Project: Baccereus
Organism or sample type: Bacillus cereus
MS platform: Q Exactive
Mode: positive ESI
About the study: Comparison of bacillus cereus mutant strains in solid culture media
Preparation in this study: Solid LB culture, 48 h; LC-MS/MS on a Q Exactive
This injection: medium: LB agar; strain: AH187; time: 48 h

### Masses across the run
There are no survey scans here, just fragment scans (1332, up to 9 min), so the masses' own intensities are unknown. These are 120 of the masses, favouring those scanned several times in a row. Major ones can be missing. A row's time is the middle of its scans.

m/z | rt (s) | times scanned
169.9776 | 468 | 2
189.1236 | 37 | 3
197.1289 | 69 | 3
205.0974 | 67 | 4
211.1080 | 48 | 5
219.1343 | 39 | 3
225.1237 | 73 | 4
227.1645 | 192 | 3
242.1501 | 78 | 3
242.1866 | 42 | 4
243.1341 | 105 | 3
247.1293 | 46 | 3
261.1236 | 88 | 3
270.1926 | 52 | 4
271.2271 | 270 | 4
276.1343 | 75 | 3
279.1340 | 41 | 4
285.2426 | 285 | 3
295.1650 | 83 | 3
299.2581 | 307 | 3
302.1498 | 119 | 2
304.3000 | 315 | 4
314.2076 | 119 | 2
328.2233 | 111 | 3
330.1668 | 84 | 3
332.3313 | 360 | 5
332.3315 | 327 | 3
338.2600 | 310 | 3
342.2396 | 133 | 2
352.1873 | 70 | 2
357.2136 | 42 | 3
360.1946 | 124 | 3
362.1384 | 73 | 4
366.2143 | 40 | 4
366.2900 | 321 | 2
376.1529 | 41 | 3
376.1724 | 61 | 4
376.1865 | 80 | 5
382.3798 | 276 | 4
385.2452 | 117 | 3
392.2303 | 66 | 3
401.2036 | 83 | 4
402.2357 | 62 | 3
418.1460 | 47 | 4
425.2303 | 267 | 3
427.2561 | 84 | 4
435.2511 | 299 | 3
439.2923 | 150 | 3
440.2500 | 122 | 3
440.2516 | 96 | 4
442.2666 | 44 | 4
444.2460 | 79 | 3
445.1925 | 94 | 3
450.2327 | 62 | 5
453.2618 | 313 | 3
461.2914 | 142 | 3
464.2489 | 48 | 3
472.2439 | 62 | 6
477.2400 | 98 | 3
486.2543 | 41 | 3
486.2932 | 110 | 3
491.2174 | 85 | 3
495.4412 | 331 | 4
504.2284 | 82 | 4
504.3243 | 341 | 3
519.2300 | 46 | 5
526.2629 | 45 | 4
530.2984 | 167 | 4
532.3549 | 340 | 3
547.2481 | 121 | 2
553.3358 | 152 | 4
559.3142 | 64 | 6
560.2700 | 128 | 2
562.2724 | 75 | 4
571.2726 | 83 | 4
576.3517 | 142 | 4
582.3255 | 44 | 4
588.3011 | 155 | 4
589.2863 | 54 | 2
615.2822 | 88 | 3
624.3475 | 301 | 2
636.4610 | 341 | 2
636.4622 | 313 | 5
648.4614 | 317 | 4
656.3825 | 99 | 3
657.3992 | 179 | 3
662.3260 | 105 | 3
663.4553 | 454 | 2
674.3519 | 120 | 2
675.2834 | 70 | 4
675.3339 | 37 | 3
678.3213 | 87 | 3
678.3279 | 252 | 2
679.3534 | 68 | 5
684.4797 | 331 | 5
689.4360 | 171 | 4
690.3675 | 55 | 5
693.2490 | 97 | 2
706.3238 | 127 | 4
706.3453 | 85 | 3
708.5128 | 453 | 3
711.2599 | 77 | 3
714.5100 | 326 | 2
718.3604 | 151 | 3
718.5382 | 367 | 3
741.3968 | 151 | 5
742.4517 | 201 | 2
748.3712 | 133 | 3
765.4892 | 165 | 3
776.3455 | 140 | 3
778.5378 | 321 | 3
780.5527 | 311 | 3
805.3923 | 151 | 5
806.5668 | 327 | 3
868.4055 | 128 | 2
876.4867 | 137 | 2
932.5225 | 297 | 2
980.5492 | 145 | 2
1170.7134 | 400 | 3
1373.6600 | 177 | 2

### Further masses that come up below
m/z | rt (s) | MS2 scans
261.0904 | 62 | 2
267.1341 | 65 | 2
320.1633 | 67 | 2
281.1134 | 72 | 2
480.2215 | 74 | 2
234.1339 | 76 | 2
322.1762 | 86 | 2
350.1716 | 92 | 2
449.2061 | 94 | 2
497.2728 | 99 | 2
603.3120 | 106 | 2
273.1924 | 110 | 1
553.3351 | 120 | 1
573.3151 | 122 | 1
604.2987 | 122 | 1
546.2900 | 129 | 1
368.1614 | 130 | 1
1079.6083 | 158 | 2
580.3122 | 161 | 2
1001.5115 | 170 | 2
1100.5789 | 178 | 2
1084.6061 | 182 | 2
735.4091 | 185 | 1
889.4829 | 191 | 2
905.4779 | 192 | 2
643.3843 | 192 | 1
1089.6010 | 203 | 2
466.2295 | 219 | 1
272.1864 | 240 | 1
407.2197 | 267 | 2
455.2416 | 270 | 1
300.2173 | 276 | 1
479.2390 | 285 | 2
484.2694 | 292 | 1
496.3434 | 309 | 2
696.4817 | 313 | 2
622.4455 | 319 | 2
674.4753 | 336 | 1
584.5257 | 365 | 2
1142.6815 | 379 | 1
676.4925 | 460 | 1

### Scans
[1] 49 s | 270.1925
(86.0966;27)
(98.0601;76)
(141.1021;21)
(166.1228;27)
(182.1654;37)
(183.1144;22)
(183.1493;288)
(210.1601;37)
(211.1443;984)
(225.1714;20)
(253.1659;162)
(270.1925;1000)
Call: [M+H]+ of C12H23N5O2; a weak lead is cyclo(L-Leu-Arg), CC(C)CC1NC(=O)C(CCCNC(=N)N)NC1=O or something close to it. Likely class: Carboxylic acids and derivatives.
Possible structures for C12H23N5O2 [M+H]+ (probability): cyclo(L-Leu-Arg), CC(C)CC1NC(=O)C(CCCNC(=N)N)NC1=O, p=0.36; CCC(C)C1NC(=O)C(CCCNC(=N)N)NC1=O (in silico), p=0.08; other, p=0.56
Peaks: 98.0601 = C5H8NO+ (loss of C7H16N4O); 183.1493 = C10H19N2O+ (loss of C2H5N3O); 211.1443 = C11H19N2O2+ (loss of CH5N3); 253.1659 = C12H21N4O2+ (loss of NH3); 270.1925 = precursor

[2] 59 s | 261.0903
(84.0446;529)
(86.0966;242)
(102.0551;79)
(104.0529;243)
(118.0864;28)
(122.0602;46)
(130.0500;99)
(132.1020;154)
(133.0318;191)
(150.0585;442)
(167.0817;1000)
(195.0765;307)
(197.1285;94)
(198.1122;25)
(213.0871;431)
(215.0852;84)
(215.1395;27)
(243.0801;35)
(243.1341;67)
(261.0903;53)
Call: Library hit: PyroGlu-Met; C10H16N2O4S; [M+H]+; CSCCC(NC(=O)C1CCC(=O)N1)C(=O)O. Compound class: Carboxylic acids and derivatives.
Peaks: 84.0446 = C4H6NO+ from *C1CCC(=O)N1; 86.0966 = C5H12N+ (loss of C5H5NO4S); 102.0551 = C4H8NO2+ (loss of C6H9NO2S); 104.0529 = C4H10NS+ (loss of C6H7NO4); 118.0864 = C5H12NO2+ (loss of C5H5NO2S); 122.0602 = C7H8NO+ (loss of C3H9NO3S); 130.0500 = C5H8NO3+ (loss of C5H9NOS); 132.1020 = C6H14NO2+ (loss of C4H3NO2S); 133.0318 = C5H9O2S+ from *C(CCSC)C(=O)O; 150.0585 = C5H12NO2S+ from *NC(CCSC)C(=O)O; 167.0817 = C8H11N2O2+ (loss of C2H6O2S); 195.0765 = C9H11N2O3+; 198.1122 = C10H16NO3+ (loss of HNOS); 213.0871 = C9H13N2O4+ (loss of CH4S); 215.0852 = C9H15N2O2S+ (loss of CH2O2); 243.0801 = C10H15N2O3S+ (loss of H2O); 261.0903 = precursor

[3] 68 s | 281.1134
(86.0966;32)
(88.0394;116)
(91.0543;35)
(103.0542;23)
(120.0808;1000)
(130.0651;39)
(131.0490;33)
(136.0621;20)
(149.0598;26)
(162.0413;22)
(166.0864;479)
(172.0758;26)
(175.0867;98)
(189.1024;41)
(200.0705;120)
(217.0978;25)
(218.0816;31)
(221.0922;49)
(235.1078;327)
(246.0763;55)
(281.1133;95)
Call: C13H16N2O5, seen as [M+H]+. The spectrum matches Asp-Phe, NC(CC(=O)O)C(O)=NC(Cc1ccccc1)C(=O)O (MSI level 2). Class: Organic acids and derivatives > Carboxylic acids and derivatives.
Peaks: 88.0394 = C3H6NO2+ (loss of C10H11NO3); 91.0543 = C7H7+ benzyl/tropylium; 103.0542 = C8H7+ (loss of C5H10N2O5); 120.0808 = C8H10N+ phenylalanine immonium; 130.0651 = C9H8N+ (loss of C4H9NO5); 131.0490 = C9H7O+ (loss of C4H10N2O4); 149.0598 = C9H9O2+ from *C(Cc1ccccc1)C(=O)O; 166.0864 = C9H12NO2+ (loss of C4H5NO3); 172.0758 = C11H10NO+ (loss of C2H7NO4); 175.0867 = C10H11N2O+ (loss of C3H6O4); 189.1024 = C11H13N2O+ (loss of C2H4O4); 200.0705 = C12H10NO2+; 217.0978 = C12H13N2O2+ (loss of CH2O2 + H2O); 218.0816 = C12H12NO3+ (loss of CH5NO2); 221.0922 = C11H13N2O3+ from *C(N)C(O)=NC(Cc1ccccc1)C(=O)O; 235.1078 = C12H15N2O3+ (loss of CH2O2); 246.0763 = C13H12NO4+ (loss of H2O + NH3); 281.1133 = precursor

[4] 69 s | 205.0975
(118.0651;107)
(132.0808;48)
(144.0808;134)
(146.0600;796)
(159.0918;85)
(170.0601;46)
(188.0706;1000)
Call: [M+H]+, C11H12N2O2, c1cccc2c(CC(N)C(=O)O)c[nH]c12, Tryptophan [level 2] Could also be O=C(O)CNCc1c[nH]c2ccccc12. Belongs to Organoheterocyclic compounds / Indoles and derivatives.
Peaks: 118.0651 = C8H8N+ (loss of C3H5NO2); 132.0808 = C9H10N+ (loss of C2H3NO2); 144.0808 = C10H10N+ (loss of CH3NO2); 146.0600 = C9H8NO+ (loss of C2H5NO); 159.0918 = C10H11N2+ (loss of CH2O2); 170.0601 = C11H8NO+ (loss of H2O + NH3); 188.0706 = C11H10NO2+ (loss of NH3)

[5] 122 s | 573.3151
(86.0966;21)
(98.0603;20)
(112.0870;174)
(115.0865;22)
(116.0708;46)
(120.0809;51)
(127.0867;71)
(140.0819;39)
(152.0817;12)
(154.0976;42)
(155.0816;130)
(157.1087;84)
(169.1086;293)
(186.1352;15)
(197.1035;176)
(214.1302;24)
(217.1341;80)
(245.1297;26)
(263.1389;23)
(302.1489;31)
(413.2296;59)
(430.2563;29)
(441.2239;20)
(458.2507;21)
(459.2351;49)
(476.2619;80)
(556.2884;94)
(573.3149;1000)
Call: [M+H]+ of C27H40N8O6; a weak lead is NC(N)=NCCCC(N)C(=O)NCC(=O)N1CCCC1C(=O)NC(Cc1ccccc1)C(=O)N1CCCC1C(=O)O or something close to it. Likely class: Polypeptides.
Possible structures for C27H40N8O6 [M+H]+ (probability): NC(N)=NCCCC(N)C(=O)NCC(=O)N1CCCC1C(=O)NC(Cc1ccccc1)C(=O)N1CCCC1C(=O)O, p=0.14; other, p=0.86
Peaks: 86.0966 = C5H12N+; 98.0603 = C5H8NO+; 112.0870 = C5H10N3+; 115.0865 = C5H11N2O+; 116.0708 = C5H10NO2+; 120.0809 = C8H10N+; 127.0867 = C6H11N2O+; 140.0819 = C6H10N3O+; 152.0817 = C7H10N3O+; 154.0976 = C7H12N3O+; 155.0816 = C7H11N2O2+; 157.1087 = C6H13N4O+; 169.1086 = C7H13N4O+; 186.1352 = C7H16N5O+; 197.1035 = C8H13N4O2+; 214.1302 = C8H16N5O2+; 217.1341 = C13H17N2O+; 245.1297 = C14H17N2O2+; 263.1389 = C14H19N2O3+; 413.2296 = C21H29N6O3+ (loss of C6H12N2O3); 430.2563 = C21H32N7O3+ (loss of C6H9NO3); 441.2239 = C22H29N6O4+ (loss of C5H12N2O2); 458.2507 = C22H32N7O4+ (loss of C5H9NO2); 459.2351 = C22H31N6O5+ (loss of C5H10N2O); 476.2619 = C22H34N7O5+ (loss of C5H7NO); 556.2884 = C27H38N7O6+ (loss of NH3); 573.3149 = precursor

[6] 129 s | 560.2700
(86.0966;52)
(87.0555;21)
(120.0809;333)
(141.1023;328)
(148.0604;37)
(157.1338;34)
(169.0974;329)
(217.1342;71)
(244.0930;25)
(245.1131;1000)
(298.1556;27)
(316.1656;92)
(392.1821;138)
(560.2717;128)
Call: [M+H]+ of C27H37N5O8; probably CC(N)C(=O)N1CCCC1C(=O)NC(Cc1ccccc1)C(=O)N1CCCC1C(=O)NC(CCC(=O)O)C(=O)O or a near isomer. Likely class: Polypeptides.
Peaks: 86.0966 = C5H12N+; 120.0809 = C8H10N+; 141.1023 = C7H13N2O+; 169.0974 = C8H13N2O2+; 217.1342 = C13H17N2O+; 245.1131 = C10H17N2O5+; 316.1656 = C17H22N3O3+; 392.1821 = C19H26N3O6+ (loss of C8H12N2O2); 560.2717 = precursor

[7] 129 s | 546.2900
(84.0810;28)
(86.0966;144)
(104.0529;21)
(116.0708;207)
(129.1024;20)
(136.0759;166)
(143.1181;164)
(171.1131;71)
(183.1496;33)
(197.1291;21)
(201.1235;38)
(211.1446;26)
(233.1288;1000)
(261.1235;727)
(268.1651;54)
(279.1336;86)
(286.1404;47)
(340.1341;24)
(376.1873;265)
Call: [M+H]+ of C27H39N5O7; a weak lead is CC(N)C(=O)NC(C(=O)N1CCCC1C(=O)NC(Cc1ccc(O)cc1)C(=O)N1CCCC1C(=O)O)C(C)C or something close to it. Likely class: Polypeptides.
Peaks: 86.0966 = C5H12N+; 116.0708 = C5H10NO2+; 136.0759 = C8H10NO+; 143.1181 = C7H15N2O+; 171.1131 = C8H15N2O2+; 233.1288 = C13H17N2O2+; 261.1235 = C14H17N2O3+; 268.1651 = C13H22N3O3+; 279.1336 = C14H19N2O4+; 286.1404 = C12H20N3O5+; 376.1873 = C19H26N3O5+ (loss of C8H14N2O2)

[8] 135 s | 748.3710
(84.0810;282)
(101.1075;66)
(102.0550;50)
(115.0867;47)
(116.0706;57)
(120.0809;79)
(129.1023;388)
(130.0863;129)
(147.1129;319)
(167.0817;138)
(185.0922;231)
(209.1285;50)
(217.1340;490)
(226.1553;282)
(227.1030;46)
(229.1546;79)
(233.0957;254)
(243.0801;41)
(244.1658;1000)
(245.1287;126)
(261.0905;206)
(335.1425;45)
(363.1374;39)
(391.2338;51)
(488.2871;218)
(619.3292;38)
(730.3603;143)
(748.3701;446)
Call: [M+H]+ of C35H53N7O9S; probably CSCCC(NC(=O)C(N)CCC(=O)O)C(=O)N1CCCC1C(=O)NC(Cc1ccccc1)C(=O)N1CCCC1C(=O)NC(CCCCN)C(=O)O or a near isomer. Likely class: Polypeptides.
Peaks: 84.0810 = C5H10N+; 101.1075 = C5H13N2+; 102.0550 = C4H8NO2+; 115.0867 = C5H11N2O+; 116.0706 = C5H10NO2+; 120.0809 = C8H10N+; 129.1023 = C6H13N2O+; 130.0863 = C6H12NO2+; 147.1129 = C6H15N2O2+; 167.0817 = C8H11N2O2+; 185.0922 = C8H13N2O3+; 209.1285 = C11H17N2O2+; 217.1340 = C13H17N2O+; 226.1553 = C11H20N3O2+; 227.1030 = C10H15N2O4+; 229.1546 = C11H21N2O3+; 244.1658 = C11H22N3O3+; 245.1287 = C14H17N2O2+; 730.3603 = C35H52N7O8S+ (loss of H2O); 748.3701 = precursor

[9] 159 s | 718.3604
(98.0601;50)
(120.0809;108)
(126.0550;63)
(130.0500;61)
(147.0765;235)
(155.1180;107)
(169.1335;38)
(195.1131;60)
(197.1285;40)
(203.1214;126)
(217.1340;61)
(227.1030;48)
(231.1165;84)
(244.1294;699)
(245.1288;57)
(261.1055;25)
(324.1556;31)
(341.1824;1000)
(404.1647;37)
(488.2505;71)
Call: [M+H]+ of C34H51N7O8S; a weak lead is CSCCC(NC(=O)C(N)C(C)C)C(=O)NC(Cc1ccccc1)C(=O)N1CCCC1C(=O)N1CCCC1C(=O)NC(CCC(N)=O)C(=O)O or something close to it. Likely class: Polypeptides.
Peaks: 98.0601 = C5H8NO+; 120.0809 = C8H10N+; 126.0550 = C6H8NO2+; 130.0500 = C5H8NO3+; 147.0765 = C5H11N2O3+; 155.1180 = C8H15N2O+; 195.1131 = C10H15N2O2+; 203.1214 = C9H19N2OS+; 217.1340 = C13H17N2O+; 227.1030 = C10H15N2O4+; 244.1294 = C10H18N3O4+; 245.1288 = C14H17N2O2+; 341.1824 = C15H25N4O5+

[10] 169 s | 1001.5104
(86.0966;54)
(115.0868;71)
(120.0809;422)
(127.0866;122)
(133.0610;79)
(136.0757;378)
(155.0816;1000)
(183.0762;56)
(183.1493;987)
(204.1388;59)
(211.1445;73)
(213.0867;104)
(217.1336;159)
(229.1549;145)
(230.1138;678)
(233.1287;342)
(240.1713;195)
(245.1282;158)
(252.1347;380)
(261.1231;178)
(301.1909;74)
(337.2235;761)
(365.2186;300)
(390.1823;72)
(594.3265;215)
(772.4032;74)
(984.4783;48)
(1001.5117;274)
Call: [M+H]+ of C50H68N10O12; a weak lead is CCC(C)C(NC(=O)C1CCCN1C(=O)CNC(=O)C1CCCN1C(=O)C(Cc1ccccc1)NC(=O)C1CCCN1C(=O)C(N)Cc1ccc(O)cc1)C(=O)N1CCCC1C(=O)NC(CC(N)=O)C(=O)O or something close to it.
Possible structures for C50H68N10O12 [M+H]+ (probability): CCC(C)C(NC(=O)C1CCCN1C(=O)CNC(=O)C1CCCN1C(=O)C(Cc1ccccc1)NC(=O)C1CCCN1C(=O)C(N)Cc1ccc(O)cc1)C(=O)N1CCCC1C(=O)NC(CC(N)=O)C(=O)O, p=0.39; other, p=0.61
Peaks: 86.0966 = C5H12N+; 115.0868 = C5H11N2O+; 120.0809 = C8H10N+; 127.0866 = C6H11N2O+; 133.0610 = C4H9N2O3+; 136.0757 = C8H10NO+; 155.0816 = C7H11N2O2+; 183.0762 = C8H11N2O3+; 183.1493 = C10H19N2O+; 204.1388 = C13H18NO+; 211.1445 = C11H19N2O2+; 213.0867 = C9H13N2O4+; 217.1336 = C13H17N2O+; 229.1549 = C11H21N2O3+; 230.1138 = C9H16N3O4+; 233.1287 = C13H17N2O2+; 240.1713 = C12H22N3O2+; 245.1282 = C14H17N2O2+; 252.1347 = C12H18N3O3+; 261.1231 = C14H17N2O3+; 301.1909 = C18H25N2O2+; 1001.5117 = precursor

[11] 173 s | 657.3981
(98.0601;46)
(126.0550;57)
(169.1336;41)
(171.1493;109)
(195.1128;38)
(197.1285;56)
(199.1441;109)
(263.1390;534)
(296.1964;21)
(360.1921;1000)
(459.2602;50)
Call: [M+H]+ of C34H52N6O7; probably CC(C)C(N)C(=O)NC(C(=O)NC(C(=O)N1CCCC1C(=O)N1CCCC1C(=O)NC(Cc1ccccc1)C(=O)O)C(C)C)C(C)C or a near isomer. Likely class: Polypeptides.
Peaks: 98.0601 = C5H8NO+; 126.0550 = C6H8NO2+; 169.1336 = C9H17N2O+; 171.1493 = C9H19N2O+; 197.1285 = C10H17N2O2+; 199.1441 = C10H19N2O2+; 263.1390 = C14H19N2O3+; 360.1921 = C19H26N3O4+; 459.2602 = C24H35N4O5+ (loss of C10H18N2O2)

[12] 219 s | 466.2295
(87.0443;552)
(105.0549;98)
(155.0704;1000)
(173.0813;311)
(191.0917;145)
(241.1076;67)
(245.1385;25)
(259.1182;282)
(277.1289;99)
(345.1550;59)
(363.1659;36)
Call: Likely CC(O)CC(=O)OC(C)CC(=O)OC(C)CC(=O)OC(C)CC(=O)OC(C)CC(=O)O (C20H32O11, [M+NH4]+). Likely class: Carboxylic acids and derivatives.
Possible structures for C20H32O11 [M+NH4]+ (probability): CC(O)CC(=O)OC(C)CC(=O)OC(C)CC(=O)OC(C)CC(=O)OC(C)CC(=O)O, p=0.74; other, p=0.26
Peaks: 87.0443 = C4H7O2+; 105.0549 = C4H9O3+; 155.0704 = C8H11O3+; 173.0813 = C8H13O4+; 191.0917 = C8H15O5+; 241.1076 = C12H17O5+; 259.1182 = C12H19O6+; 277.1289 = C12H21O7+ (loss of C8H15NO4); 345.1550 = C16H25O8+ (loss of C4H11NO3)

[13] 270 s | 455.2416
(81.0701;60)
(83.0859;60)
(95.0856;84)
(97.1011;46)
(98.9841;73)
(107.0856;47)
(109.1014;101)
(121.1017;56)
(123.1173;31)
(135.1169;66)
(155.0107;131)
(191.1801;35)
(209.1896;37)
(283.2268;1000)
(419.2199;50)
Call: Lipid LPG 14:1 (C20H39O9P, [M+H]+); chains and positions are not fixed.
Peaks: 81.0701 = C6H9+; 83.0859 = C6H11+; 95.0856 = C7H11+; 97.1011 = C7H13+; 98.9841 = H4O4P+; 107.0856 = C8H11+; 109.1014 = C8H13+; 121.1017 = C9H13+; 135.1169 = C10H15+; 155.0107 = C3H8O5P+; 283.2268 = C17H31O3+ (loss of C3H9O6P); 419.2199 = C20H36O7P+ (loss of 2 H2O)

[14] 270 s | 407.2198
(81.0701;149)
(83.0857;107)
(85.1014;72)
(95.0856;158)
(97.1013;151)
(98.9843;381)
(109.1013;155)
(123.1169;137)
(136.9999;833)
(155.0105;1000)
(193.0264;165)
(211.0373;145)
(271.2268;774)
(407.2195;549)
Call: Tentatively the lipid LPG 13:0 (C19H39O9P, [M+H-2H2O]+).
Peaks: 81.0701 = C6H9+; 83.0857 = C6H11+; 85.1014 = C6H13+; 95.0856 = C7H11+; 97.1013 = C7H13+; 98.9843 = H4O4P+; 109.1013 = C8H13+; 123.1169 = C9H15+; 136.9999 = C3H6O4P+; 155.0105 = C3H8O5P+; 193.0264 = C6H10O5P+; 211.0373 = C6H12O6P+ (loss of C13H24O); 271.2268 = C16H31O3+ (loss of C3H5O4P); 407.2195 = precursor

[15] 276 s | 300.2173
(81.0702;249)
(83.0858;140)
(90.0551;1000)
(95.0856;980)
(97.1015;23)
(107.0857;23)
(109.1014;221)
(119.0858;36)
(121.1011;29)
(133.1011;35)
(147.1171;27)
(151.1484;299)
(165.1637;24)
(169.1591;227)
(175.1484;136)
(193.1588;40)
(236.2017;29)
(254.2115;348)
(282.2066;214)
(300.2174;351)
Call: Tentatively the lipid FA 13:1;O amide of alanine (C16H29NO4, [M+H]+).
Peaks: 81.0702 = C6H9+; 83.0858 = C6H11+; 90.0551 = C3H8NO2+; 95.0856 = C7H11+; 109.1014 = C8H13+ (loss of C8H17NO4); 151.1484 = C11H19+ (loss of C5H11NO4); 169.1591 = C11H21O+ (loss of C5H9NO3); 175.1484 = C13H19+; 254.2115 = C15H28NO2+ (loss of CH2O2); 282.2066 = C16H28NO3+ (loss of H2O); 300.2174 = precursor

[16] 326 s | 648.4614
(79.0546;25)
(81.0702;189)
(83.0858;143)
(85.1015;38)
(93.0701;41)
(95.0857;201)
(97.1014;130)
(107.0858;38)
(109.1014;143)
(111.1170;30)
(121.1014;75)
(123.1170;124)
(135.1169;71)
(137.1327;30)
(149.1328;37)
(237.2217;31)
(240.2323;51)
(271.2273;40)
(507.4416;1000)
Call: [M+H]+ of PE 29:1, C34H66NO8P (rule-based lipid annotation).
Peaks: 81.0702 = C6H9+; 83.0858 = C6H11+; 93.0701 = C7H9+; 95.0857 = C7H11+; 97.1014 = C7H13+; 109.1014 = C8H13+; 121.1014 = C9H13+; 123.1170 = C9H15+; 135.1169 = C10H15+; 240.2323 = C15H30NO+; 507.4416 = C32H59O4+ (loss of C2H8NO4P)

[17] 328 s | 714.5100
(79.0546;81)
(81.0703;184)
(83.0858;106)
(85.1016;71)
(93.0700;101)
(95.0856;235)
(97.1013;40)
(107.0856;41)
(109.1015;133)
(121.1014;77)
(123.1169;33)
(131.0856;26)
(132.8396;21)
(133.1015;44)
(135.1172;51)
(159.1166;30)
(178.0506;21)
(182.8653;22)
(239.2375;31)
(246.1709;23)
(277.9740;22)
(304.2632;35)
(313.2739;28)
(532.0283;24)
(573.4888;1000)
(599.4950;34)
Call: Fragments are those of a phosphatidylethanolamine. Mass fits PE 34:3, C39H72NO8P, as [M+H]+. Sum composition; the individual chains are not resolved.
Peaks: 79.0546 = C6H7+; 81.0703 = C6H9+; 83.0858 = C6H11+; 85.1016 = C6H13+; 93.0700 = C7H9+; 95.0856 = C7H11+; 97.1013 = C7H13+; 107.0856 = C8H11+; 109.1015 = C8H13+; 121.1014 = C9H13+; 133.1015 = C10H13+; 135.1172 = C10H15+; 573.4888 = C37H65O4+ (loss of C2H8NO4P)

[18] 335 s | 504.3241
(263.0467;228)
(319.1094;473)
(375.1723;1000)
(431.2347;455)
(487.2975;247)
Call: [M+NH4]+ of C29H43O4P; best candidate, uncertain: CC(C)(C)c1cc2c(c(C(C)(C)C)c1)OP(=O)(O)Oc1c(cc(C(C)(C)C)cc1C(C)(C)C)C2.
Possible structures for C29H43O4P [M+NH4]+ (probability): CC(C)(C)c1cc2c(c(C(C)(C)C)c1)OP(=O)(O)Oc1c(cc(C(C)(C)C)cc1C(C)(C)C)C2, p=0.63; other, p=0.37
Peaks: 263.0467 = C13H12O4P+; 319.1094 = C17H20O4P+ (loss of C12H27N); 375.1723 = C21H28O4P+ (loss of C8H19N); 431.2347 = C25H36O4P+ (loss of C4H11N); 487.2975 = C29H44O4P+ (loss of NH3)

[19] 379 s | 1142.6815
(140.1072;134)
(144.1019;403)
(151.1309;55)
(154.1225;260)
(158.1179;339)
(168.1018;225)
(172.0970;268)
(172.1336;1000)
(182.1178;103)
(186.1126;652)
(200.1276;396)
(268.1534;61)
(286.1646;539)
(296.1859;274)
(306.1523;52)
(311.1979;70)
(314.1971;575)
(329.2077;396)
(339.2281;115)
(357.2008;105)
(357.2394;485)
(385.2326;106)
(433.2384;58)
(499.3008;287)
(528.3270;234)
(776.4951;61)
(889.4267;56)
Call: [M+NH4]+ of C55H92N6O18; a weak lead is CC(C)CC1OC(=O)C(C)NC(=O)C(C(C)C)OC(=O)C(C)NC(=O)C(CC(C)C)OC(=O)C(C(C)C)NC(=O)C(C(C)C)OC(=O)C(C)NC(=O)C(CC(C)C)OC(=O)C(C(C)C)NC(=O)C(C(C)C)OC(=O)C(C)NC1=O or something close to it. Likely class: Peptidomimetics.
Possible structures for C55H92N6O18 [M+NH4]+ (probability): CC(C)CC1OC(=O)C(C)NC(=O)C(C(C)C)OC(=O)C(C)NC(=O)C(CC(C)C)OC(=O)C(C(C)C)NC(=O)C(C(C)C)OC(=O)C(C)NC(=O)C(CC(C)C)OC(=O)C(C(C)C)NC(=O)C(C(C)C)OC(=O)C(C)NC1=O, p=0.08; CC(C)CC1OC(=O)C(C(C)C)NC(=O)C(C)OC(=O)C(C)NC(=O)C(CC(C)C)OC(=O)C(C(C)C)NC(=O)C(C(C)C)OC(=O)C(C)NC(=O)C(CC(C)C)OC(=O)C(C(C)C)NC(=O)C(C(C)C)OC(=O)C(C)NC1=O, p=0.06; other, p=0.86
Peaks: 140.1072 = C8H14NO+; 144.1019 = C7H14NO2+; 154.1225 = C9H16NO+; 158.1179 = C8H16NO2+; 168.1018 = C9H14NO2+; 172.0970 = C8H14NO3+; 172.1336 = C9H18NO2+; 182.1178 = C10H16NO2+; 186.1126 = C9H16NO3+; 200.1276 = C10H18NO3+; 286.1646 = C14H24NO5+; 306.1523 = C9H20N7O5+; 889.4267 = C40H65N4O18+

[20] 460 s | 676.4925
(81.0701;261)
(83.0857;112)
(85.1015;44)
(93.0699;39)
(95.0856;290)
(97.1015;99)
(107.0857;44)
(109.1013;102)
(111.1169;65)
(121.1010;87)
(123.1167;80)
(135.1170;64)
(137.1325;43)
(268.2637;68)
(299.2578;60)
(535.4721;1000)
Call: [M+H]+ of PE 31:1, C36H70NO8P (rule-based lipid annotation). Only the total of carbons and double bonds is known.
Peaks: 81.0701 = C6H9+; 83.0857 = C6H11+; 85.1015 = C6H13+; 95.0856 = C7H11+; 97.1015 = C7H13+; 107.0857 = C8H11+; 109.1013 = C8H13+; 111.1169 = C8H15+; 121.1010 = C9H13+; 123.1167 = C9H15+; 135.1170 = C10H15+; 137.1325 = C10H17+; 268.2637 = C17H34NO+; 299.2578 = C18H35O3+; 535.4721 = C34H63O4+ (loss of C2H8NO4P)

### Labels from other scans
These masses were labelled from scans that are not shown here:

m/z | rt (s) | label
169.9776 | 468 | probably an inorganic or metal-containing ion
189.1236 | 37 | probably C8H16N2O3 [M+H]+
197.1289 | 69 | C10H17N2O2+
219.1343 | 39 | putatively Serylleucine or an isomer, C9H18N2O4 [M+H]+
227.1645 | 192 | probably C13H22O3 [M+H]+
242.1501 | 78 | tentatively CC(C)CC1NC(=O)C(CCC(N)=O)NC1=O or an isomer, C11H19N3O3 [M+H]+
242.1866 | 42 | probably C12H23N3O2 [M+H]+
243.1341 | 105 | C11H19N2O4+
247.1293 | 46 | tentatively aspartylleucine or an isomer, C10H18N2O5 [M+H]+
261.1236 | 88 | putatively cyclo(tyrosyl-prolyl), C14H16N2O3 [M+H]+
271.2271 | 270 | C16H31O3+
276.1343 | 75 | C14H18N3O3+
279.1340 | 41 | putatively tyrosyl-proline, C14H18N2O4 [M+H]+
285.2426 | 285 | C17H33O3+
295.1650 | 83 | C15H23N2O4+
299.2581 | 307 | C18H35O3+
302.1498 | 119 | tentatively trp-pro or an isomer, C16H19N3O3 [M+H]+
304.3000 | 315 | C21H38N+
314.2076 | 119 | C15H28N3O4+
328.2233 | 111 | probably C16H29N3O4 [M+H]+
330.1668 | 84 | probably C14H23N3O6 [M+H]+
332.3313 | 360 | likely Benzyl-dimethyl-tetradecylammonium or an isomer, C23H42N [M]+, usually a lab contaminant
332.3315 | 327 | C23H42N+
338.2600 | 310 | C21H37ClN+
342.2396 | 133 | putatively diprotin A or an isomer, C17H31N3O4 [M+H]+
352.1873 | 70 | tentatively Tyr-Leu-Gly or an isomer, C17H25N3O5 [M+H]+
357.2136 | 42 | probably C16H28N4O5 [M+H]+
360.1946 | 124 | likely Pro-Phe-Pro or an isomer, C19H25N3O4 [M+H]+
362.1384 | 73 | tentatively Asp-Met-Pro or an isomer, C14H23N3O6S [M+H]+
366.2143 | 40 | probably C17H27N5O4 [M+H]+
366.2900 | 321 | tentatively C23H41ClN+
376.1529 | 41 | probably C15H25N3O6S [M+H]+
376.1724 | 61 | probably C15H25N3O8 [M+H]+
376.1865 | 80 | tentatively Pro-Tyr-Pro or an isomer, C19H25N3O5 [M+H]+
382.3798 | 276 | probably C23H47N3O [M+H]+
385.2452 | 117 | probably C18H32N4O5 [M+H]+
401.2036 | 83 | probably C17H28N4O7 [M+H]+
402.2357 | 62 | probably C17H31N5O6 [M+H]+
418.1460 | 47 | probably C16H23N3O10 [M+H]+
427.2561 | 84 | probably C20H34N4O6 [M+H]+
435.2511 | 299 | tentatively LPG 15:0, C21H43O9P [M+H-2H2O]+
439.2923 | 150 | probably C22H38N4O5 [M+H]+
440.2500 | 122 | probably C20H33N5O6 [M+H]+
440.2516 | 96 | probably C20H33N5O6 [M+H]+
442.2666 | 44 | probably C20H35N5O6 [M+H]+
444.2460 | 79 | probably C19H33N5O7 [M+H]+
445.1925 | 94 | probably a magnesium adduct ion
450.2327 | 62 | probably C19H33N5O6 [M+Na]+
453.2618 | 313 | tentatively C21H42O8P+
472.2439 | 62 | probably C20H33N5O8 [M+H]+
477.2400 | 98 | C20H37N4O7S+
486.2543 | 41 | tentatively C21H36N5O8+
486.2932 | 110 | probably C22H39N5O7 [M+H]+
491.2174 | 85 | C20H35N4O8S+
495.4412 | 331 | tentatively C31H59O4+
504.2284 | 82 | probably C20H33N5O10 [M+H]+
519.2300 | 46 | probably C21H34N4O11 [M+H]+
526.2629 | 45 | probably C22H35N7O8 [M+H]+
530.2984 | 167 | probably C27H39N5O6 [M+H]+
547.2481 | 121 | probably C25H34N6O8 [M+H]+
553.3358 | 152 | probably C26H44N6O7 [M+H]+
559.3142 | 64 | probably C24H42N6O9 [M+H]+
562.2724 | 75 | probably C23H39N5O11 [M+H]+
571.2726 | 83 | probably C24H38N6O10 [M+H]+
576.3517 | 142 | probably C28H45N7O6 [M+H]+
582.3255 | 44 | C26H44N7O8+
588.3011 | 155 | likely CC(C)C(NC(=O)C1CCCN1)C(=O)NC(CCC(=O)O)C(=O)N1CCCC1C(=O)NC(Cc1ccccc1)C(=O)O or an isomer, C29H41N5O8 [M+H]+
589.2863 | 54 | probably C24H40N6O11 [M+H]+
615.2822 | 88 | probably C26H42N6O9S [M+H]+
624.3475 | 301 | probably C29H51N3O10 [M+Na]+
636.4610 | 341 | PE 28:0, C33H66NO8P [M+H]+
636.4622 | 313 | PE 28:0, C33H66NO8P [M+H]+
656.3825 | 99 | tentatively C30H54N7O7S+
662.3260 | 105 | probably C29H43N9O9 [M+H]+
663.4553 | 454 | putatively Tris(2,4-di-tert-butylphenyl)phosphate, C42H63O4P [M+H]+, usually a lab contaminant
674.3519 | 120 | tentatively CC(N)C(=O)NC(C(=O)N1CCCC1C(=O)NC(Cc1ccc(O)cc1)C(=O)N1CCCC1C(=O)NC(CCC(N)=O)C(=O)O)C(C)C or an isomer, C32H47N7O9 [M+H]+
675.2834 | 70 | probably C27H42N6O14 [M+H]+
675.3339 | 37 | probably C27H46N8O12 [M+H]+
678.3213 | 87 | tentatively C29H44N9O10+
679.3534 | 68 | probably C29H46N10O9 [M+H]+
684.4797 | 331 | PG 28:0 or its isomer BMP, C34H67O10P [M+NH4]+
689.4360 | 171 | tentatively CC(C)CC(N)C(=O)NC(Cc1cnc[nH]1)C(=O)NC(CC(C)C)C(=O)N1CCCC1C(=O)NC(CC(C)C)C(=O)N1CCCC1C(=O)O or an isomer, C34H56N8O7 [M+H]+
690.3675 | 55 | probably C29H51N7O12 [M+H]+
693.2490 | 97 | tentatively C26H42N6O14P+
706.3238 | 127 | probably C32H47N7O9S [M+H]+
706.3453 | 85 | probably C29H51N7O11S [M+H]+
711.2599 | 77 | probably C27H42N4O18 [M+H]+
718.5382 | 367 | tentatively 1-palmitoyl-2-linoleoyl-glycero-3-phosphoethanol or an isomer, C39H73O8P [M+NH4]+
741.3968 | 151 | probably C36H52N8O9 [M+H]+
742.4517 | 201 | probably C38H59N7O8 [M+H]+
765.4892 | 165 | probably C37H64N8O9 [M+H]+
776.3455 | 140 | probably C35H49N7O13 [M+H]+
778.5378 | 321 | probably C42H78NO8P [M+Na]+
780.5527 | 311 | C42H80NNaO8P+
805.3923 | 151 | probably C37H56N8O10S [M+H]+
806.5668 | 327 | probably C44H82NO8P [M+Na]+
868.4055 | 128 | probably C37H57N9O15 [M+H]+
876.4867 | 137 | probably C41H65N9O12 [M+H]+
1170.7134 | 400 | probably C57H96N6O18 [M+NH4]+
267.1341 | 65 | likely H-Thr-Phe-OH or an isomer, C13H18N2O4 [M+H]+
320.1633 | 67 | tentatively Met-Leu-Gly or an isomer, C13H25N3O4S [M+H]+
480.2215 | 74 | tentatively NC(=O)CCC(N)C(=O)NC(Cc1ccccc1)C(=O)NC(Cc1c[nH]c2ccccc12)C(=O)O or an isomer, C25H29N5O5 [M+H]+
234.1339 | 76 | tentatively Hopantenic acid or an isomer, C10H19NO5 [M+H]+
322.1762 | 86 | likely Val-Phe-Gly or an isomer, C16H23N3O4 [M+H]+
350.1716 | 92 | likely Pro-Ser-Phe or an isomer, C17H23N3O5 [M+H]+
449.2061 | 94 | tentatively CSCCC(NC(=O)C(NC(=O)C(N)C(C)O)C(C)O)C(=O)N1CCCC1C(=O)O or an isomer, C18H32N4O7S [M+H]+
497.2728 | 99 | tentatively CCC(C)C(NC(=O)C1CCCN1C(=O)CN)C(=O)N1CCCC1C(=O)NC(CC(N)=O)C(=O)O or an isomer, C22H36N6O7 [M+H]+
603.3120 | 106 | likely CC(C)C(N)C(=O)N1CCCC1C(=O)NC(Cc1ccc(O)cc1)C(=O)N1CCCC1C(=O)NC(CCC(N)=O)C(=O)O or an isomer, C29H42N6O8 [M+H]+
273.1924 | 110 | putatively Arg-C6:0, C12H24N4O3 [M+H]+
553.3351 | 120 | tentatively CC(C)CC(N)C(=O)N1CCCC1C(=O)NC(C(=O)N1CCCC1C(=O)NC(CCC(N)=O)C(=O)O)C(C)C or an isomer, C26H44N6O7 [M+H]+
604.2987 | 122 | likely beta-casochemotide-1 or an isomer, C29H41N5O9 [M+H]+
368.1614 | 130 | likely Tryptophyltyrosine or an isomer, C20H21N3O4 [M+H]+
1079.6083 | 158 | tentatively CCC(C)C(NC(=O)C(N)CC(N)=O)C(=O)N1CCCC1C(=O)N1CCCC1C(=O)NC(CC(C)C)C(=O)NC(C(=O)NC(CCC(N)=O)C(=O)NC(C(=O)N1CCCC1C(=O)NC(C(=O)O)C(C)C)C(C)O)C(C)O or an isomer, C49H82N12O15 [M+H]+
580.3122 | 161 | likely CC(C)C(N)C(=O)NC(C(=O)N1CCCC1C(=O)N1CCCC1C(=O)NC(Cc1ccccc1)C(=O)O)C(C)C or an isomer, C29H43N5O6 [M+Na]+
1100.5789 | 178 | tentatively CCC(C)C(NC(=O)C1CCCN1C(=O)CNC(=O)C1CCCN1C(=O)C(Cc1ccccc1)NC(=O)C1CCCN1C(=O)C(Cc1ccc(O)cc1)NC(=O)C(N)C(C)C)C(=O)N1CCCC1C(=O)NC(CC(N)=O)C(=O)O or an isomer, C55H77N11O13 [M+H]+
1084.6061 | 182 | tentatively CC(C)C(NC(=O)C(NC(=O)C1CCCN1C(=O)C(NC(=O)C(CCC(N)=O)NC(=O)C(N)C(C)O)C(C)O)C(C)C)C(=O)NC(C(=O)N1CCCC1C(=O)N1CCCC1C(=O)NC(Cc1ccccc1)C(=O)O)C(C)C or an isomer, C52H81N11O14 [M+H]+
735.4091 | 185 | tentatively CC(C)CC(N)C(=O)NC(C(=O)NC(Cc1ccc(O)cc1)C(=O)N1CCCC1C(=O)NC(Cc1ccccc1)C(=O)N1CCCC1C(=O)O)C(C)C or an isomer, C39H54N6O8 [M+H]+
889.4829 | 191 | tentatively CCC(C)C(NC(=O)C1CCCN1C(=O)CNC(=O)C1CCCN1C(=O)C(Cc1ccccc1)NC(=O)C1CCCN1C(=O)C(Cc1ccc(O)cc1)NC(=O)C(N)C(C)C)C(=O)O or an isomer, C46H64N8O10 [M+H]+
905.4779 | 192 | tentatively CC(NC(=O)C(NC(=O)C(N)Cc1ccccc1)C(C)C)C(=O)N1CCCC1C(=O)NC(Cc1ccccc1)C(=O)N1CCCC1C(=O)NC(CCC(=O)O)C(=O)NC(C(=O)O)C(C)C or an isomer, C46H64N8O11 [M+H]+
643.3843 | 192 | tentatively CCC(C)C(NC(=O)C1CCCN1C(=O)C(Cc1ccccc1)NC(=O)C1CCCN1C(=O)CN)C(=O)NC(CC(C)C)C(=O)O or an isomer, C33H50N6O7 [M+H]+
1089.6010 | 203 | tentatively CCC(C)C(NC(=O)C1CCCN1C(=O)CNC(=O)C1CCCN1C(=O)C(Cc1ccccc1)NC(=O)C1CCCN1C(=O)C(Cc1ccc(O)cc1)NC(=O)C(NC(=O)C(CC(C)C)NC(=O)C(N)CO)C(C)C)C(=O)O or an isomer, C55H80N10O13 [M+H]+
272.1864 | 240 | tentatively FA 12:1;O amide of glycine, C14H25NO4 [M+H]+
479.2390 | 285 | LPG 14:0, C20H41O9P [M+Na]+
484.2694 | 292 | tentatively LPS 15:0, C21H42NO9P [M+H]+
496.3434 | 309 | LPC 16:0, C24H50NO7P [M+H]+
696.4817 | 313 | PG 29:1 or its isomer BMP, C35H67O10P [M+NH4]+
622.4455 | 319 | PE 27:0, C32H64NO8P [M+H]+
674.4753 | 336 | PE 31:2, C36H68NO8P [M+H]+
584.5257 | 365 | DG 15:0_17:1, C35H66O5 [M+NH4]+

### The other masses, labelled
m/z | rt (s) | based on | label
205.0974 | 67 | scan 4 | putatively Tryptophan or an isomer, C11H12N2O2 [M+H]+
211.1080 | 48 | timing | probably [M+H-2H2O]+ of the molecule that gives 247.1293 (tentatively aspartylleucine or an isomer)
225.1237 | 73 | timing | probably [M+H-NH3]+ of the molecule that gives 242.1501 (tentatively CC(C)CC1NC(=O)C(CCC(N)=O)NC1=O or an isomer)
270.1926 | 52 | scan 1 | tentatively cyclo(L-Leu-Arg) or an isomer, C12H23N5O2 [M+H]+
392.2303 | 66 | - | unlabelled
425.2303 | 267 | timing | probably [M+H-H2O]+ of the molecule that gives 407.2197 (tentatively LPG 13:0), often an added standard
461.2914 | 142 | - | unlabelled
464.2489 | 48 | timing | probably [M+Na]+ of the molecule that gives 442.2666 (C20H35N5O6)
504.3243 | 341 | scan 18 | tentatively CC(C)(C)c1cc2c(c(C(C)(C)C)c1)OP(=O)(O)Oc1c(cc(C(C)(C)C)cc1C(C)(C)C)C2, C29H43O4P [M+NH4]+, usually a lab contaminant
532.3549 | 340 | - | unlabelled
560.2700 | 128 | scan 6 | likely CC(N)C(=O)N1CCCC1C(=O)NC(Cc1ccccc1)C(=O)N1CCCC1C(=O)NC(CCC(=O)O)C(=O)O or an isomer, C27H37N5O8 [M+H]+
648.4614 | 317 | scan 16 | PE 29:1, C34H66NO8P [M+H]+
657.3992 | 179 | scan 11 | likely CC(C)C(N)C(=O)NC(C(=O)NC(C(=O)N1CCCC1C(=O)N1CCCC1C(=O)NC(Cc1ccccc1)C(=O)O)C(C)C)C(C)C or an isomer, C34H52N6O7 [M+H]+
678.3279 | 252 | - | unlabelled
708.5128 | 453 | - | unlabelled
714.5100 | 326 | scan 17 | PE 34:3, C39H72NO8P [M+H]+
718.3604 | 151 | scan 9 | tentatively CSCCC(NC(=O)C(N)C(C)C)C(=O)NC(Cc1ccccc1)C(=O)N1CCCC1C(=O)N1CCCC1C(=O)NC(CCC(N)=O)C(=O)O or an isomer, C34H51N7O8S [M+H]+
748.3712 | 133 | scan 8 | likely CSCCC(NC(=O)C(N)CCC(=O)O)C(=O)N1CCCC1C(=O)NC(Cc1ccccc1)C(=O)N1CCCC1C(=O)NC(CCCCN)C(=O)O or an isomer, C35H53N7O9S [M+H]+
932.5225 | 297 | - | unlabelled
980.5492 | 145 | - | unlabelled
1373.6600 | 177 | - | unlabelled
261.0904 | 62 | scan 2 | putatively PyroGlu-Met, C10H16N2O4S [M+H]+
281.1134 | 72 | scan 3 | putatively Asp-Phe, C13H16N2O5 [M+H]+
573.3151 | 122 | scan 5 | tentatively NC(N)=NCCCC(N)C(=O)NCC(=O)N1CCCC1C(=O)NC(Cc1ccccc1)C(=O)N1CCCC1C(=O)O or an isomer, C27H40N8O6 [M+H]+
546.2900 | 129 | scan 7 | tentatively CC(N)C(=O)NC(C(=O)N1CCCC1C(=O)NC(Cc1ccc(O)cc1)C(=O)N1CCCC1C(=O)O)C(C)C or an isomer, C27H39N5O7 [M+H]+
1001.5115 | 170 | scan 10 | tentatively CCC(C)C(NC(=O)C1CCCN1C(=O)CNC(=O)C1CCCN1C(=O)C(Cc1ccccc1)NC(=O)C1CCCN1C(=O)C(N)Cc1ccc(O)cc1)C(=O)N1CCCC1C(=O)NC(CC(N)=O)C(=O)O or an isomer, C50H68N10O12 [M+H]+
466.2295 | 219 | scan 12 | likely CC(O)CC(=O)OC(C)CC(=O)OC(C)CC(=O)OC(C)CC(=O)OC(C)CC(=O)O, C20H32O11 [M+NH4]+
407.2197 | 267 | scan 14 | tentatively LPG 13:0, C19H39O9P [M+H-2H2O]+, often an added standard
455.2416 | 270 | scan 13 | LPG 14:1, C20H39O9P [M+H]+
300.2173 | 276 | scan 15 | tentatively FA 13:1;O amide of alanine, C16H29NO4 [M+H]+
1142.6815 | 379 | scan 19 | tentatively CC(C)CC1OC(=O)C(C)NC(=O)C(C(C)C)OC(=O)C(C)NC(=O)C(CC(C)C)OC(=O)C(C(C)C)NC(=O)C(C(C)C)OC(=O)C(C)NC(=O)C(CC(C)C)OC(=O)C(C(C)C)NC(=O)C(C(C)C)OC(=O)C(C)NC1=O or an isomer, C55H92N6O18 [M+NH4]+
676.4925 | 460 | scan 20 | PE 31:1, C36H70NO8P [M+H]+

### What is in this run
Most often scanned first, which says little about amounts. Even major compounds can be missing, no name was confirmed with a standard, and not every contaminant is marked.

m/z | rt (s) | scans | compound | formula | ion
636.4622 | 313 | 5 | PE 28:0 | C33H66NO8P | [M+H]+
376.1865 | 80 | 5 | tentatively Pro-Tyr-Pro or an isomer | C19H25N3O5 | [M+H]+
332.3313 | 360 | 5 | likely Benzyl-dimethyl-tetradecylammonium or an isomer, usually a lab contaminant | C23H42N | [M]+
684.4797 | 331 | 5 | PG 28:0 or its isomer BMP | C34H67O10P | [M+NH4]+
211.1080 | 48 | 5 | tentatively aspartylleucine or an isomer | C10H18N2O5 | probably [M+H-2H2O]+
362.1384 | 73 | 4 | tentatively Asp-Met-Pro or an isomer | C14H23N3O6S | [M+H]+
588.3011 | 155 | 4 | likely CC(C)C(NC(=O)C1CCCN1)C(=O)NC(CCC(=O)O)C(=O)N1CCCC1C(=O)NC(Cc1ccccc1)C(=O)O or an isomer | C29H41N5O8 | [M+H]+
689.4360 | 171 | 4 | tentatively CC(C)CC(N)C(=O)NC(Cc1cnc[nH]1)C(=O)NC(CC(C)C)C(=O)N1CCCC1C(=O)NC(CC(C)C)C(=O)N1CCCC1C(=O)O or an isomer | C34H56N8O7 | [M+H]+
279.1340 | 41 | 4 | putatively tyrosyl-proline | C14H18N2O4 | [M+H]+
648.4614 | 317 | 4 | PE 29:1 | C34H66NO8P | [M+H]+
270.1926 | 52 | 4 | tentatively cyclo(L-Leu-Arg) or an isomer | C12H23N5O2 | [M+H]+
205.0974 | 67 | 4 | putatively Tryptophan or an isomer | C11H12N2O2 | [M+H]+
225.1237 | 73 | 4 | tentatively CC(C)CC1NC(=O)C(CCC(N)=O)NC1=O or an isomer | C11H19N3O3 | probably [M+H-NH3]+
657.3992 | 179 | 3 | likely CC(C)C(N)C(=O)NC(C(=O)NC(C(=O)N1CCCC1C(=O)N1CCCC1C(=O)NC(Cc1ccccc1)C(=O)O)C(C)C)C(C)C or an isomer | C34H52N6O7 | [M+H]+
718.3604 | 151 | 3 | tentatively CSCCC(NC(=O)C(N)C(C)C)C(=O)NC(Cc1ccccc1)C(=O)N1CCCC1C(=O)N1CCCC1C(=O)NC(CCC(N)=O)C(=O)O or an isomer | C34H51N7O8S | [M+H]+
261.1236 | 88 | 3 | putatively cyclo(tyrosyl-prolyl) | C14H16N2O3 | [M+H]+
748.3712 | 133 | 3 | likely CSCCC(NC(=O)C(N)CCC(=O)O)C(=O)N1CCCC1C(=O)NC(Cc1ccccc1)C(=O)N1CCCC1C(=O)NC(CCCCN)C(=O)O or an isomer | C35H53N7O9S | [M+H]+
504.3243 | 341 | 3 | tentatively CC(C)(C)c1cc2c(c(C(C)(C)C)c1)OP(=O)(O)Oc1c(cc(C(C)(C)C)cc1C(C)(C)C)C2, usually a lab contaminant | C29H43O4P | [M+NH4]+
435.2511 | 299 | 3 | tentatively LPG 15:0 | C21H43O9P | [M+H-2H2O]+
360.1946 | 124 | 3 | likely Pro-Phe-Pro or an isomer | C19H25N3O4 | [M+H]+
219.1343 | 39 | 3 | putatively Serylleucine or an isomer | C9H18N2O4 | [M+H]+
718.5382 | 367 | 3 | tentatively 1-palmitoyl-2-linoleoyl-glycero-3-phosphoethanol or an isomer | C39H73O8P | [M+NH4]+
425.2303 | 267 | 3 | tentatively LPG 13:0, often an added standard | C19H39O9P | probably [M+H-H2O]+
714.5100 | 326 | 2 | PE 34:3 | C39H72NO8P | [M+H]+
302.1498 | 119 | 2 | tentatively trp-pro or an isomer | C16H19N3O3 | [M+H]+
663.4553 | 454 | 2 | putatively Tris(2,4-di-tert-butylphenyl)phosphate, usually a lab contaminant | C42H63O4P | [M+H]+
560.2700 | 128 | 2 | likely CC(N)C(=O)N1CCCC1C(=O)NC(Cc1ccccc1)C(=O)N1CCCC1C(=O)NC(CCC(=O)O)C(=O)O or an isomer | C27H37N5O8 | [M+H]+
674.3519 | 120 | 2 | tentatively CC(N)C(=O)NC(C(=O)N1CCCC1C(=O)NC(Cc1ccc(O)cc1)C(=O)N1CCCC1C(=O)NC(CCC(N)=O)C(=O)O)C(C)C or an isomer | C32H47N7O9 | [M+H]+
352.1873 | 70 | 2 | tentatively Tyr-Leu-Gly or an isomer | C17H25N3O5 | [M+H]+
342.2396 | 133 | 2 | putatively diprotin A or an isomer | C17H31N3O4 | [M+H]+
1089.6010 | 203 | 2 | tentatively CCC(C)C(NC(=O)C1CCCN1C(=O)CNC(=O)C1CCCN1C(=O)C(Cc1ccccc1)NC(=O)C1CCCN1C(=O)C(Cc1ccc(O)cc1)NC(=O)C(NC(=O)C(CC(C)C)NC(=O)C(N)CO)C(C)C)C(=O)O or an isomer | C55H80N10O13 | [M+H]+
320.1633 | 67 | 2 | tentatively Met-Leu-Gly or an isomer | C13H25N3O4S | [M+H]+
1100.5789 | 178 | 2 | tentatively CCC(C)C(NC(=O)C1CCCN1C(=O)CNC(=O)C1CCCN1C(=O)C(Cc1ccccc1)NC(=O)C1CCCN1C(=O)C(Cc1ccc(O)cc1)NC(=O)C(N)C(C)C)C(=O)N1CCCC1C(=O)NC(CC(N)=O)C(=O)O or an isomer | C55H77N11O13 | [M+H]+
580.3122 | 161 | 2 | likely CC(C)C(N)C(=O)NC(C(=O)N1CCCC1C(=O)N1CCCC1C(=O)NC(Cc1ccccc1)C(=O)O)C(C)C or an isomer | C29H43N5O6 | [M+Na]+
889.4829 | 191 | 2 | tentatively CCC(C)C(NC(=O)C1CCCN1C(=O)CNC(=O)C1CCCN1C(=O)C(Cc1ccccc1)NC(=O)C1CCCN1C(=O)C(Cc1ccc(O)cc1)NC(=O)C(N)C(C)C)C(=O)O or an isomer | C46H64N8O10 | [M+H]+
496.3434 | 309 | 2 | LPC 16:0 | C24H50NO7P | [M+H]+
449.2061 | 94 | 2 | tentatively CSCCC(NC(=O)C(NC(=O)C(N)C(C)O)C(C)O)C(=O)N1CCCC1C(=O)O or an isomer | C18H32N4O7S | [M+H]+
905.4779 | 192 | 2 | tentatively CC(NC(=O)C(NC(=O)C(N)Cc1ccccc1)C(C)C)C(=O)N1CCCC1C(=O)NC(Cc1ccccc1)C(=O)N1CCCC1C(=O)NC(CCC(=O)O)C(=O)NC(C(=O)O)C(C)C or an isomer | C46H64N8O11 | [M+H]+
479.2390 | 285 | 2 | LPG 14:0 | C20H41O9P | [M+Na]+
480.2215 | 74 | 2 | tentatively NC(=O)CCC(N)C(=O)NC(Cc1ccccc1)C(=O)NC(Cc1c[nH]c2ccccc12)C(=O)O or an isomer | C25H29N5O5 | [M+H]+
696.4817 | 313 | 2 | PG 29:1 or its isomer BMP | C35H67O10P | [M+NH4]+
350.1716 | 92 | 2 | likely Pro-Ser-Phe or an isomer | C17H23N3O5 | [M+H]+
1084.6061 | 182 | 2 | tentatively CC(C)C(NC(=O)C(NC(=O)C1CCCN1C(=O)C(NC(=O)C(CCC(N)=O)NC(=O)C(N)C(C)O)C(C)O)C(C)C)C(=O)NC(C(=O)N1CCCC1C(=O)N1CCCC1C(=O)NC(Cc1ccccc1)C(=O)O)C(C)C or an isomer | C52H81N11O14 | [M+H]+
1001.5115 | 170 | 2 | tentatively CCC(C)C(NC(=O)C1CCCN1C(=O)CNC(=O)C1CCCN1C(=O)C(Cc1ccccc1)NC(=O)C1CCCN1C(=O)C(N)Cc1ccc(O)cc1)C(=O)N1CCCC1C(=O)NC(CC(N)=O)C(=O)O or an isomer | C50H68N10O12 | [M+H]+
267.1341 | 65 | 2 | likely H-Thr-Phe-OH or an isomer | C13H18N2O4 | [M+H]+
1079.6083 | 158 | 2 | tentatively CCC(C)C(NC(=O)C(N)CC(N)=O)C(=O)N1CCCC1C(=O)N1CCCC1C(=O)NC(CC(C)C)C(=O)NC(C(=O)NC(CCC(N)=O)C(=O)NC(C(=O)N1CCCC1C(=O)NC(C(=O)O)C(C)C)C(C)O)C(C)O or an isomer | C49H82N12O15 | [M+H]+
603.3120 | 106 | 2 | likely CC(C)C(N)C(=O)N1CCCC1C(=O)NC(Cc1ccc(O)cc1)C(=O)N1CCCC1C(=O)NC(CCC(N)=O)C(=O)O or an isomer | C29H42N6O8 | [M+H]+
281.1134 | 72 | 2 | putatively Asp-Phe | C13H16N2O5 | [M+H]+
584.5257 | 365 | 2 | DG 15:0_17:1 | C35H66O5 | [M+NH4]+
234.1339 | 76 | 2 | tentatively Hopantenic acid or an isomer | C10H19NO5 | [M+H]+
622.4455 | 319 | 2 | PE 27:0 | C32H64NO8P | [M+H]+
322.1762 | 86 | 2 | likely Val-Phe-Gly or an isomer | C16H23N3O4 | [M+H]+
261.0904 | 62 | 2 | putatively PyroGlu-Met | C10H16N2O4S | [M+H]+
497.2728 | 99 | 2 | tentatively CCC(C)C(NC(=O)C1CCCN1C(=O)CN)C(=O)N1CCCC1C(=O)NC(CC(N)=O)C(=O)O or an isomer | C22H36N6O7 | [M+H]+
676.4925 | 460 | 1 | PE 31:1 | C36H70NO8P | [M+H]+
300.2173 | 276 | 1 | tentatively FA 13:1;O amide of alanine | C16H29NO4 | [M+H]+
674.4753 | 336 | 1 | PE 31:2 | C36H68NO8P | [M+H]+
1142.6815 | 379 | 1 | tentatively CC(C)CC1OC(=O)C(C)NC(=O)C(C(C)C)OC(=O)C(C)NC(=O)C(CC(C)C)OC(=O)C(C(C)C)NC(=O)C(C(C)C)OC(=O)C(C)NC(=O)C(CC(C)C)OC(=O)C(C(C)C)NC(=O)C(C(C)C)OC(=O)C(C)NC1=O or an isomer | C55H92N6O18 | [M+NH4]+
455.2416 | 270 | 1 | LPG 14:1 | C20H39O9P | [M+H]+
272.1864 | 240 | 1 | tentatively FA 12:1;O amide of glycine | C14H25NO4 | [M+H]+
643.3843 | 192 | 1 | tentatively CCC(C)C(NC(=O)C1CCCN1C(=O)C(Cc1ccccc1)NC(=O)C1CCCN1C(=O)CN)C(=O)NC(CC(C)C)C(=O)O or an isomer | C33H50N6O7 | [M+H]+
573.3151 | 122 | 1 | tentatively NC(N)=NCCCC(N)C(=O)NCC(=O)N1CCCC1C(=O)NC(Cc1ccccc1)C(=O)N1CCCC1C(=O)O or an isomer | C27H40N8O6 | [M+H]+
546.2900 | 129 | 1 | tentatively CC(N)C(=O)NC(C(=O)N1CCCC1C(=O)NC(Cc1ccc(O)cc1)C(=O)N1CCCC1C(=O)O)C(C)C or an isomer | C27H39N5O7 | [M+H]+
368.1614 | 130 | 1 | likely Tryptophyltyrosine or an isomer | C20H21N3O4 | [M+H]+
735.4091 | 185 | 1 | tentatively CC(C)CC(N)C(=O)NC(C(=O)NC(Cc1ccc(O)cc1)C(=O)N1CCCC1C(=O)NC(Cc1ccccc1)C(=O)N1CCCC1C(=O)O)C(C)C or an isomer | C39H54N6O8 | [M+H]+
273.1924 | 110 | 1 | putatively Arg-C6:0 | C12H24N4O3 | [M+H]+
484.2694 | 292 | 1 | tentatively LPS 15:0 | C21H42NO9P | [M+H]+
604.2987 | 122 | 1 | likely beta-casochemotide-1 or an isomer | C29H41N5O9 | [M+H]+
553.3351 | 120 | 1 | tentatively CC(C)CC(N)C(=O)N1CCCC1C(=O)NC(C(=O)N1CCCC1C(=O)NC(CCC(N)=O)C(=O)O)C(C)C or an isomer | C26H44N6O7 | [M+H]+
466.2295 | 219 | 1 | likely CC(O)CC(=O)OC(C)CC(=O)OC(C)CC(=O)OC(C)CC(=O)OC(C)CC(=O)O | C20H32O11 | [M+NH4]+